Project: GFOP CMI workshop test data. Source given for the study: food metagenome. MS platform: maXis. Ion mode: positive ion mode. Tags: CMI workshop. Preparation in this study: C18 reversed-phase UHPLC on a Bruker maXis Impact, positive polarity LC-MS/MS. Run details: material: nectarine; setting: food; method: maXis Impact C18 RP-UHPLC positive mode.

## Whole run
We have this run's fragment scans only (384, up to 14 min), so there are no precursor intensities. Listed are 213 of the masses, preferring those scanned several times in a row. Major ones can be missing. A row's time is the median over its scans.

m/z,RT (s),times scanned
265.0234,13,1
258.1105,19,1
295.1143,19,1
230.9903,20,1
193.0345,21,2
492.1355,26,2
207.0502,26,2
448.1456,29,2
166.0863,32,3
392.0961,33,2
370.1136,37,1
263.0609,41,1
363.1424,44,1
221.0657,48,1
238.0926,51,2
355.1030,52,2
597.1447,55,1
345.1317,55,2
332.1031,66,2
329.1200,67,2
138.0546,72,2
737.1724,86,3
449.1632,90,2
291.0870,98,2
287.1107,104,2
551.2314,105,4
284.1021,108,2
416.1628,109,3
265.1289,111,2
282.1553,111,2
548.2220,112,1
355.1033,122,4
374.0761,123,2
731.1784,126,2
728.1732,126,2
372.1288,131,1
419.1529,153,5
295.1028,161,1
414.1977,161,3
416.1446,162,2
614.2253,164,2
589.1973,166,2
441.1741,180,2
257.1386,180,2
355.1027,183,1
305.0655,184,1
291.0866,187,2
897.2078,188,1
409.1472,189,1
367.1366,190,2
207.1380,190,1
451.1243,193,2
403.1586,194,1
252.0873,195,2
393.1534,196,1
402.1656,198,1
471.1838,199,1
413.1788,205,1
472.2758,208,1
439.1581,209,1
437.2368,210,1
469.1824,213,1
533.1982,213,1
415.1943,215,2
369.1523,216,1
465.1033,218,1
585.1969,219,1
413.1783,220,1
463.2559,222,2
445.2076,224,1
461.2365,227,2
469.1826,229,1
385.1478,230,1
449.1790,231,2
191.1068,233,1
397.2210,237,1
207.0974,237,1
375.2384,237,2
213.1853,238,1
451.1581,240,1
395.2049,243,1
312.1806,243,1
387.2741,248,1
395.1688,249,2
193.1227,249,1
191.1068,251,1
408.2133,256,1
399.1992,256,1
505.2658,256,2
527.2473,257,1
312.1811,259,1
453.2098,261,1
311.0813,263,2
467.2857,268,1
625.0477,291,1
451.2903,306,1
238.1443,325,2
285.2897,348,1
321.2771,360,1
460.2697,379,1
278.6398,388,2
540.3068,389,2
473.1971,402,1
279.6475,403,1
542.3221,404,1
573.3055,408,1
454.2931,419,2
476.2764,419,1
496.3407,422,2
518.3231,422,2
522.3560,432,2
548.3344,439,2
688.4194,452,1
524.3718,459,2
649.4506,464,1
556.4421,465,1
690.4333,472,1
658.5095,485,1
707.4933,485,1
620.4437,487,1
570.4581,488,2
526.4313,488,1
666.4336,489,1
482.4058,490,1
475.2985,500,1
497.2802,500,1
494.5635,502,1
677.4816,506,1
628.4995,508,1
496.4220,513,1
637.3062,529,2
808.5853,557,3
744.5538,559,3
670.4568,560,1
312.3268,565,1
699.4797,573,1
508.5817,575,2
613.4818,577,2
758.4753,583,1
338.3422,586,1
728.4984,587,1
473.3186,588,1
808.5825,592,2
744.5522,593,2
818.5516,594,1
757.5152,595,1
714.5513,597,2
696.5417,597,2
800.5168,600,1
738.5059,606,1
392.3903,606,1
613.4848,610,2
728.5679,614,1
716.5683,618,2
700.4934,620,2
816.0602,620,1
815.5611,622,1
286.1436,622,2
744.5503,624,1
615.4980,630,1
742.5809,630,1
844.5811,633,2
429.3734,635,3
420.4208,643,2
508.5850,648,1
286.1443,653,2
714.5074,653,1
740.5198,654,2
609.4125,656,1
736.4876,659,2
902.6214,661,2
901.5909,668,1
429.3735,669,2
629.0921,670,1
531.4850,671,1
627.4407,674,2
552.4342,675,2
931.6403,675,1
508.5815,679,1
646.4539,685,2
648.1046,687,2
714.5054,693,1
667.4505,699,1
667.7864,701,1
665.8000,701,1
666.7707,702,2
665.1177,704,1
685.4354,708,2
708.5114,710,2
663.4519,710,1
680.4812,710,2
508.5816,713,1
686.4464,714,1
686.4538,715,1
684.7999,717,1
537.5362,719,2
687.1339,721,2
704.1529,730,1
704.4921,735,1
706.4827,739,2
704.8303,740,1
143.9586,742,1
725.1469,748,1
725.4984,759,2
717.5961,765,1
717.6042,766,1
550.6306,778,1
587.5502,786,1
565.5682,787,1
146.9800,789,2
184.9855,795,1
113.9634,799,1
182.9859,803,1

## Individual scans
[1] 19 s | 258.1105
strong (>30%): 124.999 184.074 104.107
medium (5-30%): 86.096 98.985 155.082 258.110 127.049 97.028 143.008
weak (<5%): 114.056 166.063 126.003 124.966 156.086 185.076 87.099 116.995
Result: Formula C8H20NO6P, ion [M+H]+. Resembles Glycero-3-phosphocholine (C[N+](C)(C)CCOP(=O)([O-])OCC(O)CO) but not peak for peak; possibly an isomer. Alternative with the same formula: LPE O-3:0 (CCCOCC(O)COP(=O)(O)OCCN).
Peaks:
  258.110: C8H21NO6P+ (precursor)
  184.074: C5H15NO4P+ (C3H6O2 lost)
  166.063: C5H13NO3P+ (C3H8O3 lost)
  124.999: C2H6O4P+
  104.107: C5H14NO+
  98.985: H4O4P+
  86.096: C5H12N+

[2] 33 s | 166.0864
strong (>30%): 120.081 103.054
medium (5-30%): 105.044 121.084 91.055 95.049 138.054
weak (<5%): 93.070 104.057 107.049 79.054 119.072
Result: [M+H]+, C9H11NO2, NC(Cc1ccccc1)C(=O)O, Phenylalanine [level 2].
Peaks:
  120.081: C8H10N+ phenylalanine immonium
  103.054: C8H7+ (CH5NO2 lost)
  95.049: C6H7O+ (C3H5NO lost)
  93.070: C7H9+ (C2H3NO2 lost)
  91.055: C7H7+ benzyl/tropylium
  79.054: C6H7+ (C3H5NO2 lost)

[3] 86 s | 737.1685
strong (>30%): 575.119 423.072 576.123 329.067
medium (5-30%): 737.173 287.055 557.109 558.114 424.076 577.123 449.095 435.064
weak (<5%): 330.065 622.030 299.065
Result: Tentatively OCC1OC(Oc2cc3c(O)cc(O)c(C4c5c(O)cc(O)cc5OC(c5ccc(O)c(O)c5)C4O)c3[o+]c2-c2ccc(O)c(O)c2)C(O)C(O)C1O or a related isomer (C36H33O17, [M]+). (p = 0.54).
Peaks:
  737.173: C36H33O17+ (precursor)
  575.119: C30H23O12+
  558.114: C30H22O11+•
  557.109: C30H21O11+
  423.072: C22H15O9+
  329.067: C17H13O7+
  287.055: C15H11O6+

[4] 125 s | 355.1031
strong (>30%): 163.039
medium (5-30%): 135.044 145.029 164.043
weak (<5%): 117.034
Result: [M+H]+, C16H18O9, c1cc(O)c(O)cc1C=CC(=O)OC1CC(O)(C(=O)O)CC(O)C1O, Chlorogenic Acid [level 2] The isomer Cryptochlorogenic acid (O=C(C=Cc1ccc(O)c(O)c1)OC1C(O)CC(O)(C(=O)O)CC1O) fits about as well.
Peaks:
  163.039: C9H7O3+
  145.029: C9H5O2+
  135.044: C8H7O2+
  117.034: C8H5O+

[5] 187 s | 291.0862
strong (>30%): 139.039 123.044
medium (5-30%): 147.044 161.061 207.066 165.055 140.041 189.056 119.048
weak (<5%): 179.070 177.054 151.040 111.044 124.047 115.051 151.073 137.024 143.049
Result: Neutral formula C15H14O6 ([M+H]+); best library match epicatechin, SMILES Oc1cc(O)c2c(c1)OC(c1ccc(O)c(O)c1)C(O)C2. Ambiguous: 3`,4,4`,5,7-Pentahydroxyflavan (Oc1cc(O)c2c(c1)OC(c1ccc(O)c(O)c1)CC2O) fits too.
Peaks:
  207.066: C11H11O4+ (C4H4O2 lost)
  179.070: C10H11O3+
  177.054: C10H9O3+
  165.055: C9H9O3+
  151.040: C8H7O3+
  147.044: C9H7O2+
  143.049: C10H7O+
  139.039: C7H7O3+
  137.024: C7H5O3+
  123.044: C7H7O2+
  111.044: C6H7O2+

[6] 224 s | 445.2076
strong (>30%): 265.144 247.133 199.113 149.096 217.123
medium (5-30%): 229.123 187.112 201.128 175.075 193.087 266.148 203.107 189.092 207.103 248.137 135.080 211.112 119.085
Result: Tentatively dihydrophaseic acid 4-O-glucoside, CC(C=CC1(O)C2(C)COC1(C)CC(OC1OC(CO)C(O)C(O)C1O)C2)=CC(=O)O or a related isomer (C21H32O10, [M+H]+). (p = 0.66).
Peaks:
  265.144: C15H21O4+
  247.133: C15H19O3+
  229.123: C15H17O2+
  217.123: C14H17O2+
  211.112: C15H15O+
  203.107: C13H15O2+
  201.128: C14H17O+
  189.092: C12H13O2+
  187.112: C13H15O+
  175.075: C11H11O2+
  149.096: C10H13O+
  135.080: C9H11O+
  119.085: C9H11+

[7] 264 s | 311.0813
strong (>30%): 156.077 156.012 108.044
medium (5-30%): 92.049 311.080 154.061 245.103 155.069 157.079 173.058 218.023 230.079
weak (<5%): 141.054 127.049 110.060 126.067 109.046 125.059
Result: Putatively Sulfadimethoxine (C12H14N4O4S, [M+H]+): COc1cc(NS(=O)(=O)c2ccc(N)cc2)nc(OC)n1 The isomer Sulfadoxine (COc1ncnc(NS(=O)(=O)c2ccc(N)cc2)c1OC) fits about as well.
Peaks:
  311.080: C12H15N4O4S+ (precursor)
  245.103: C12H13N4O2+ (H2O2S lost)
  218.023: C6H8N3O4S+ (C6H7N lost)
  156.077: C6H10N3O2+
  156.012: C6H6NO2S+
  154.061: C6H8N3O2+
  141.054: C7H9O3+
  127.049: C5H7N2O2+
  125.059: C7H9O2+
  110.060: C6H8NO+
  108.044: C6H6NO+
  92.049: C6H6N+

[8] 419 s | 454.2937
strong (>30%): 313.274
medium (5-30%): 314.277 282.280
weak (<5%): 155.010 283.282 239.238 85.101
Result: Lipid: LPE 16:0 (C21H44NO7P, [M+H]+).
Peaks:
  313.274: C19H37O3+
  282.280: C18H36NO+

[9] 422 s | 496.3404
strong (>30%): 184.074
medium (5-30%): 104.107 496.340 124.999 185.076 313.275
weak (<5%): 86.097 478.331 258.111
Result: [M+H]+ of LPC 16:0, C24H50NO7P (rule-based lipid annotation).
Peaks:
  496.340: C24H51NO7P+ (precursor)
  313.275: C19H37O3+
  184.074: C5H15NO4P+
  124.999: C2H6O4P+
  104.107: C5H14NO+
  86.097: C5H12N+

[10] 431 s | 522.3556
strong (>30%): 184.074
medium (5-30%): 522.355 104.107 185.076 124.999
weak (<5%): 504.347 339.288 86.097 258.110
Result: [M+H]+ of LPC 18:1, C26H52NO7P (rule-based lipid annotation). Double-bond position and branching are not determined.
Peaks:
  522.355: C26H53NO7P+ (precursor)
  184.074: C5H15NO4P+
  124.999: C2H6O4P+
  104.107: C5H14NO+

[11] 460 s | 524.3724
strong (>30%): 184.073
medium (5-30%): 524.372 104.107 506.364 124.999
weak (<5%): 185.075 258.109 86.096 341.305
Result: [M+H]+ of LPC 18:0, C26H54NO7P (rule-based lipid annotation).
Peaks:
  524.372: C26H55NO7P+ (precursor)
  184.073: C5H15NO4P+
  124.999: C2H6O4P+
  104.107: C5H14NO+

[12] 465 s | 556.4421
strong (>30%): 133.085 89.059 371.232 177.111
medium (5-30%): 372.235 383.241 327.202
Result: Tentatively Octaethylene glycol monododecyl ether, CCCCCCCCCCCCOCCOCCOCCOCCOCCOCCOCCOCCO or a related isomer (C28H58O9, [M+NH4]+). This scan alone may not settle the call. (p = 0.52).
Peaks:
  327.202: C14H31O8+
  177.111: C8H17O4+
  133.085: C6H13O3+
  89.059: C4H9O2+

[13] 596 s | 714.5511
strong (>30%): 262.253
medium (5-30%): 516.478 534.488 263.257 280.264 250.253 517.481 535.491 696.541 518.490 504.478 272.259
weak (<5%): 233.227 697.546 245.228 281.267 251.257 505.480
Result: Tentatively the lipid HexCer 34:2;O3 (C40H75NO9, [M+H]+). (p = 0.53).
Peaks:
  696.541: C40H74NO8+ (H2O lost)
  534.488: C34H64NO3+
  518.490: C34H64NO2+
  516.478: C34H62NO2+
  504.478: C33H62NO2+
  280.264: C18H34NO+
  272.259: C16H34NO2+
  262.253: C18H32N+
  250.253: C17H32N+
  233.227: C17H29+

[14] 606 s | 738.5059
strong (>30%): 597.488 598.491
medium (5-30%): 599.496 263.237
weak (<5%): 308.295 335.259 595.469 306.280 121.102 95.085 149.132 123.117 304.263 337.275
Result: Fragments are those of a phosphatidylethanolamine. Mass fits PE 36:5, C41H72NO8P, as [M+H]+.
Peaks:
  597.488: C39H65O4+
  308.295: C20H38NO+
  263.237: C18H31O+

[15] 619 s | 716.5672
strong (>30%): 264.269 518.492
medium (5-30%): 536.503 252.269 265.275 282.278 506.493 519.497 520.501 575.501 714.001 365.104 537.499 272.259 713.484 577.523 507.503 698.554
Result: Tentative: HexCer 34:1;O3 (C40H77NO9, [M+H]+).
Peaks:
  536.503: C34H66NO3+
  518.492: C34H64NO2+
  506.493: C33H64NO2+
  282.278: C18H36NO+
  264.269: C18H34N+
  252.269: C17H34N+

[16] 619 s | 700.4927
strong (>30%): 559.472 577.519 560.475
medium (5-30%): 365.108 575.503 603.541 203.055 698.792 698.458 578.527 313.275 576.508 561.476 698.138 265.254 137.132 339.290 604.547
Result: phosphatidylethanolamine; PE 33:3; C38H70NO8P; [M+H]+. Only the total of carbons and double bonds is known.
Peaks:
  577.519: C37H69O4+
  575.503: C37H67O4+
  559.472: C36H63O4+
  339.290: C21H39O3+
  313.275: C19H37O3+
  137.132: C10H17+

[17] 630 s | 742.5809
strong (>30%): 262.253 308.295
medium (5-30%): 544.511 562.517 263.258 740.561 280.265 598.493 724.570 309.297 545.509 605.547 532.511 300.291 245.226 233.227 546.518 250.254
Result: Tentatively the lipid HexCer 36:2;O3 (C42H79NO9, [M+H]+). (p = 0.62).
Peaks:
  724.570: C42H78NO8+ (H2O lost)
  605.547: C39H73O4+
  598.493: C39H66O4+•
  562.517: C36H68NO3+
  545.509: C40H65+
  308.295: C20H38NO+
  262.253: C18H32N+
  245.226: C18H29+

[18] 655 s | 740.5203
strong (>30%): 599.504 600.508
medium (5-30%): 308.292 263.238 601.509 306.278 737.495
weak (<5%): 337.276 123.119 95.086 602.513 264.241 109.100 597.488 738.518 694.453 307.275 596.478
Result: Fragments are those of a phosphatidylethanolamine. Mass fits PE 36:4, C41H74NO8P, as [M+H]+.
Peaks:
  599.504: C39H67O4+
  306.278: C20H36NO+
  95.086: C7H11+

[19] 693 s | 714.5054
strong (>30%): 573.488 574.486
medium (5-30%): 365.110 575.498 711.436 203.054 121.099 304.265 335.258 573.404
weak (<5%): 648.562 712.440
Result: [M+H]+ of PE 34:3, C39H72NO8P (rule-based lipid annotation). Only the total of carbons and double bonds is known.
Peaks:
  573.488: C37H65O4+
  335.258: C21H35O3+

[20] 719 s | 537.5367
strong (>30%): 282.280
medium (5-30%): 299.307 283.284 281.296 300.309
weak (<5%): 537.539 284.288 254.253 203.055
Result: Tentatively N-[2-(hexadecanoylamino)ethyl]hexadecanamide, CCCCCCCCCCCCCCCC(=O)NCCNC(=O)CCCCCCCCCCCCCCC or a related isomer (C34H68N2O2, [M+H]+). This scan alone may not settle the call. (p = 0.60).
Peaks:
  537.539: C34H69N2O2+ (precursor)
  282.280: C18H36NO+

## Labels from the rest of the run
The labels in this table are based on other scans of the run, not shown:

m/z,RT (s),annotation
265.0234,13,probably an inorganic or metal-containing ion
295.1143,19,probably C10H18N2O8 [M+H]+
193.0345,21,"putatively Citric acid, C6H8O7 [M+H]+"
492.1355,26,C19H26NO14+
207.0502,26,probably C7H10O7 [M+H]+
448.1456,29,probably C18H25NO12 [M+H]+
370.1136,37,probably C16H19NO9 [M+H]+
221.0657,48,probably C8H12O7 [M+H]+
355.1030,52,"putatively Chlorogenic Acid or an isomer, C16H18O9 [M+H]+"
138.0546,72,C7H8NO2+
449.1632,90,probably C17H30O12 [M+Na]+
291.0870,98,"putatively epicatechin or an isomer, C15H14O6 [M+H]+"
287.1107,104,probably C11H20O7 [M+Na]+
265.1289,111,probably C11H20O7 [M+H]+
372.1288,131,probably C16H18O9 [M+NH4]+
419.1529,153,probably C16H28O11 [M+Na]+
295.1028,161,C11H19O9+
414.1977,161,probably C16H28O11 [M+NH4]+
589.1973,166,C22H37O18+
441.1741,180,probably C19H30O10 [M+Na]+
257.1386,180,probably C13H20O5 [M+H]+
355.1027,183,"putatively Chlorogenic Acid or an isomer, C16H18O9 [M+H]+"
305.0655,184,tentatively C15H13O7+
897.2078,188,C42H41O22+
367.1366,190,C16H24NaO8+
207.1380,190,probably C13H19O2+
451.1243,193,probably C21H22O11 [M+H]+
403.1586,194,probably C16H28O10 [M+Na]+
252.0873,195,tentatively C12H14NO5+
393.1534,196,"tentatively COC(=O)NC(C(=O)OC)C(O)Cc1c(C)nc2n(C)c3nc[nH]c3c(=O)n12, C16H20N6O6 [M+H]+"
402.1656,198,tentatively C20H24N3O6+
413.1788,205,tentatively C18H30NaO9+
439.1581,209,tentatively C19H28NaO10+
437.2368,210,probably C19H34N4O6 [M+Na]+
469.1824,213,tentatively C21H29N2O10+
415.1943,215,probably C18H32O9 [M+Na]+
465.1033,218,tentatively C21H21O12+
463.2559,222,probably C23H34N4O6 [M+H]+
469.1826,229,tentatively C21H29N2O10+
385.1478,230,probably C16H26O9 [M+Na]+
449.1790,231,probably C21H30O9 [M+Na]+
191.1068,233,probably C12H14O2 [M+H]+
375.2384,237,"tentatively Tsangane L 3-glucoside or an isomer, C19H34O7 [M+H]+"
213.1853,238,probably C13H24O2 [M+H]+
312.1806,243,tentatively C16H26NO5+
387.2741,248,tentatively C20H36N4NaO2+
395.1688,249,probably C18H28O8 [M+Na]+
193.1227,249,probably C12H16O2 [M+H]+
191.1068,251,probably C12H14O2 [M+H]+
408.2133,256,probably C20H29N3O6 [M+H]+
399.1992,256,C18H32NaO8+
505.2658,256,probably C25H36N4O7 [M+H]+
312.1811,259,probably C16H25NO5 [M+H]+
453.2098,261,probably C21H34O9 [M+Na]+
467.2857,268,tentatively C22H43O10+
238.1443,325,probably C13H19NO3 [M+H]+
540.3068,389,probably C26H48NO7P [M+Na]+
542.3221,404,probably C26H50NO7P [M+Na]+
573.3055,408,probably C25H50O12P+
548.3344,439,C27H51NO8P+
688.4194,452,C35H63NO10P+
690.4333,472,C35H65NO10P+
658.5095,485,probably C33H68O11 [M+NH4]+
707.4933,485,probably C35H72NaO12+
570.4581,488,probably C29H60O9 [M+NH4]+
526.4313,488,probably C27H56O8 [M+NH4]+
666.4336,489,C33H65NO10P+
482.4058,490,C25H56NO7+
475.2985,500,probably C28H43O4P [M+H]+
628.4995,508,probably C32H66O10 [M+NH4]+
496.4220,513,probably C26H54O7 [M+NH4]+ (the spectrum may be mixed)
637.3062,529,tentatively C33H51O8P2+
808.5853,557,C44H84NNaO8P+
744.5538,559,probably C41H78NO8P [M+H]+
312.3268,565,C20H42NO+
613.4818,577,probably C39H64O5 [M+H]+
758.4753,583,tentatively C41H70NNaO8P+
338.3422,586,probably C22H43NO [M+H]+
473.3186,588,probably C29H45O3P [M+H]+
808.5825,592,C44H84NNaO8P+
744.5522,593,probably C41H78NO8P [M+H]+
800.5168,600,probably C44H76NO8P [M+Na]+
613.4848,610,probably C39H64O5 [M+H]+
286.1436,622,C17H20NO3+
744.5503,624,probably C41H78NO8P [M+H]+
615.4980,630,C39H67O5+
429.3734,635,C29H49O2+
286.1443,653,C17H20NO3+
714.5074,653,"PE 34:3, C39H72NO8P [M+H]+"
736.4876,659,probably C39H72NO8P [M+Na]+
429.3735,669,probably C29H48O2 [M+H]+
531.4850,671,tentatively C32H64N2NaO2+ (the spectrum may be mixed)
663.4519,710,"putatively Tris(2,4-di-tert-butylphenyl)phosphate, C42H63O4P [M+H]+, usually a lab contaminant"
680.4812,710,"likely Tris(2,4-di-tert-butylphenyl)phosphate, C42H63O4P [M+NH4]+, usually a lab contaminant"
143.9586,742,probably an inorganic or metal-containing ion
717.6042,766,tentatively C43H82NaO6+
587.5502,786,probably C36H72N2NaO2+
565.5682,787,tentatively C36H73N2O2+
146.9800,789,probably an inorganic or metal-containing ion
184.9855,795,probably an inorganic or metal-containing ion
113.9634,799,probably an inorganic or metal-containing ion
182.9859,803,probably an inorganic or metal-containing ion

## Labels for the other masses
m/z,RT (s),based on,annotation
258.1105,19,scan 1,"tentatively Glycero-3-phosphocholine or an isomer, C8H20NO6P [M+H]+"
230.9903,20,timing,probably [M+K]+ of the molecule that gives 193.0345 (putatively Citric acid)
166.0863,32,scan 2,"putatively Phenylalanine, C9H11NO2 [M+H]+"
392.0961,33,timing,probably [M+Na]+ of the molecule that gives 370.1136 (C16H19NO9)
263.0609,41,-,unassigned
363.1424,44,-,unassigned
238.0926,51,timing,probably [M+NH4]+ of the molecule that gives 221.0657 (C8H12O7)
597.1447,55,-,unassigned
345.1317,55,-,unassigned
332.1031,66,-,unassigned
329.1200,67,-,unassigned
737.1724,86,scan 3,"tentatively OCC1OC(Oc2cc3c(O)cc(O)c(C4c5c(O)cc(O)cc5OC(c5ccc(O)c(O)c5)C4O)c3[o+]c2-c2ccc(O)c(O)c2)C(O)C(O)C1O or an isomer, C36H33O17 [M]+"
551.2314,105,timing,probably [2M+Na]+ of the molecule that gives 287.1107 (C11H20O7)
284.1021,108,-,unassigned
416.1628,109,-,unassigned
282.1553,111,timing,probably [M+NH4]+ of the molecule that gives 265.1289 (C11H20O7)
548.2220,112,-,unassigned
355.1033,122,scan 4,"putatively Chlorogenic Acid or an isomer, C16H18O9 [M+H]+"
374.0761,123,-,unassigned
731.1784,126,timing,probably [2M+Na]+ of the molecule that gives 372.1288 (C16H18O9)
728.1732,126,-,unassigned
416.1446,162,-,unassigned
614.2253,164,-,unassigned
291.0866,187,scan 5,"putatively epicatechin or an isomer, C15H14O6 [M+H]+"
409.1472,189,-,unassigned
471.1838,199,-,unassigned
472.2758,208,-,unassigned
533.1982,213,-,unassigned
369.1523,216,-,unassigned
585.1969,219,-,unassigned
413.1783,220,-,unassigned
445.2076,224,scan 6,"tentatively dihydrophaseic acid 4-O-glucoside or an isomer, C21H32O10 [M+H]+"
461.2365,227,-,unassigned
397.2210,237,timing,probably [M+Na]+ of the molecule that gives 375.2384 (tentatively Tsangane L 3-glucoside or an isomer)
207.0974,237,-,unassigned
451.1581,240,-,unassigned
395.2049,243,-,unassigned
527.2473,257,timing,probably [M+Na]+ of the molecule that gives 505.2658 (C25H36N4O7)
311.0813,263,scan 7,"putatively Sulfadimethoxine or an isomer, C12H14N4O4S [M+H]+, often an added standard"
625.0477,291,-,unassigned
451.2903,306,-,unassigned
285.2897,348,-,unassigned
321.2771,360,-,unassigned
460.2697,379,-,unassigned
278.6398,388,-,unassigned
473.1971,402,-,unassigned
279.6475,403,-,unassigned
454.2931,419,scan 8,"LPE 16:0, C21H44NO7P [M+H]+"
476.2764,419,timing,probably [M+Na]+ of the molecule that gives 454.2931 (LPE 16:0)
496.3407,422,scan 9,"LPC 16:0, C24H50NO7P [M+H]+"
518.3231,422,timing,probably [M+Na]+ of the molecule that gives 496.3407 (LPC 16:0)
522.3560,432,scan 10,"LPC 18:1, C26H52NO7P [M+H]+"
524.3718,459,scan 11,"LPC 18:0, C26H54NO7P [M+H]+"
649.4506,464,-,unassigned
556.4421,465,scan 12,"tentatively Octaethylene glycol monododecyl ether or an isomer, C28H58O9 [M+NH4]+, usually a lab contaminant"
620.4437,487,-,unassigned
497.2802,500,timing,probably [M+Na]+ of the molecule that gives 475.2985 (C28H43O4P)
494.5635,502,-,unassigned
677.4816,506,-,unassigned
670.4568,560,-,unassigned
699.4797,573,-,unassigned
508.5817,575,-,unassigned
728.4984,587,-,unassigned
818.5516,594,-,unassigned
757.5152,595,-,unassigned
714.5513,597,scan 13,"tentatively HexCer 34:2;O3, C40H75NO9 [M+H]+"
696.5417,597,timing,probably [M+H-H2O]+ of the molecule that gives 714.5513 (tentatively HexCer 34:2;O3)
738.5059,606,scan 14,"PE 36:5, C41H72NO8P [M+H]+"
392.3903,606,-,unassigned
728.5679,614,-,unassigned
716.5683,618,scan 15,"tentatively HexCer 34:1;O3 or an isomer, C40H77NO9 [M+H]+"
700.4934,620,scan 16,"PE 33:3, C38H70NO8P [M+H]+"
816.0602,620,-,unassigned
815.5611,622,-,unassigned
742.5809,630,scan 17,"tentatively HexCer 36:2;O3, C42H79NO9 [M+H]+"
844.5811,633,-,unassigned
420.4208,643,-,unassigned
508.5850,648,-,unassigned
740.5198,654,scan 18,"PE 36:4, C41H74NO8P [M+H]+"
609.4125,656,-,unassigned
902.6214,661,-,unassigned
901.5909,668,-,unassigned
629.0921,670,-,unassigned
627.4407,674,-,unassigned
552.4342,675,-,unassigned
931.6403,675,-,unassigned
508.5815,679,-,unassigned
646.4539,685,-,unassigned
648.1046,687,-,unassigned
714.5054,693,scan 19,"PE 34:3, C39H72NO8P [M+H]+"
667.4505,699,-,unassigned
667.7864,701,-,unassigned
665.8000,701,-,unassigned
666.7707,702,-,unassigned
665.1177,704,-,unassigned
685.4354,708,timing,"probably [M+Na]+ of the molecule that gives 663.4519 (putatively Tris(2,4-di-tert-butylphenyl)phosphate), usually a lab contaminant"
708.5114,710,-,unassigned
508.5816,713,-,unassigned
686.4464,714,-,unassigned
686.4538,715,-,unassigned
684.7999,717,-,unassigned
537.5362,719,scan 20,"tentatively N-[2-(hexadecanoylamino)ethyl]hexadecanamide or an isomer, C34H68N2O2 [M+H]+, usually a lab contaminant"
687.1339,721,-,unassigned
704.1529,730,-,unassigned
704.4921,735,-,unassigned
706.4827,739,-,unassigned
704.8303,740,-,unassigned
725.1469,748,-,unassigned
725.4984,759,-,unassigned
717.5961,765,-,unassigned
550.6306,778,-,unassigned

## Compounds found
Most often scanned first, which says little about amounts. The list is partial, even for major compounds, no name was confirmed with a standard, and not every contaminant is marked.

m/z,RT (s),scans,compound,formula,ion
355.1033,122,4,putatively Chlorogenic Acid or an isomer,C16H18O9,[M+H]+
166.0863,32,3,putatively Phenylalanine,C9H11NO2,[M+H]+
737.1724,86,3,tentatively OCC1OC(Oc2cc3c(O)cc(O)c(C4c5c(O)cc(O)cc5OC(c5ccc(O)c(O)c5)C4O)c3[o+]c2-c2ccc(O)c(O)c2)C(O)C(O)C1O or an isomer,C36H33O17,[M]+
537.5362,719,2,"tentatively N-[2-(hexadecanoylamino)ethyl]hexadecanamide or an isomer, usually a lab contaminant",C34H68N2O2,[M+H]+
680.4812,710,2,"likely Tris(2,4-di-tert-butylphenyl)phosphate, usually a lab contaminant",C42H63O4P,[M+NH4]+
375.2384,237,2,tentatively Tsangane L 3-glucoside or an isomer,C19H34O7,[M+H]+
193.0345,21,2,putatively Citric acid,C6H8O7,[M+H]+
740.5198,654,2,PE 36:4,C41H74NO8P,[M+H]+
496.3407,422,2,LPC 16:0,C24H50NO7P,[M+H]+
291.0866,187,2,putatively epicatechin or an isomer,C15H14O6,[M+H]+
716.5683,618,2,tentatively HexCer 34:1;O3 or an isomer,C40H77NO9,[M+H]+
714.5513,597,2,tentatively HexCer 34:2;O3,C40H75NO9,[M+H]+
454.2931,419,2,LPE 16:0,C21H44NO7P,[M+H]+
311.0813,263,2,"putatively Sulfadimethoxine or an isomer, often an added standard",C12H14N4O4S,[M+H]+
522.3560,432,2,LPC 18:1,C26H52NO7P,[M+H]+
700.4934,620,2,PE 33:3,C38H70NO8P,[M+H]+
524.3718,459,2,LPC 18:0,C26H54NO7P,[M+H]+
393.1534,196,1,tentatively COC(=O)NC(C(=O)OC)C(O)Cc1c(C)nc2n(C)c3nc[nH]c3c(=O)n12,C16H20N6O6,[M+H]+
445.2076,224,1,tentatively dihydrophaseic acid 4-O-glucoside or an isomer,C21H32O10,[M+H]+
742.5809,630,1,tentatively HexCer 36:2;O3,C42H79NO9,[M+H]+
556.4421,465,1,"tentatively Octaethylene glycol monododecyl ether or an isomer, usually a lab contaminant",C28H58O9,[M+NH4]+
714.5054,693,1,PE 34:3,C39H72NO8P,[M+H]+
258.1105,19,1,tentatively Glycero-3-phosphocholine or an isomer,C8H20NO6P,[M+H]+
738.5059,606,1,PE 36:5,C41H72NO8P,[M+H]+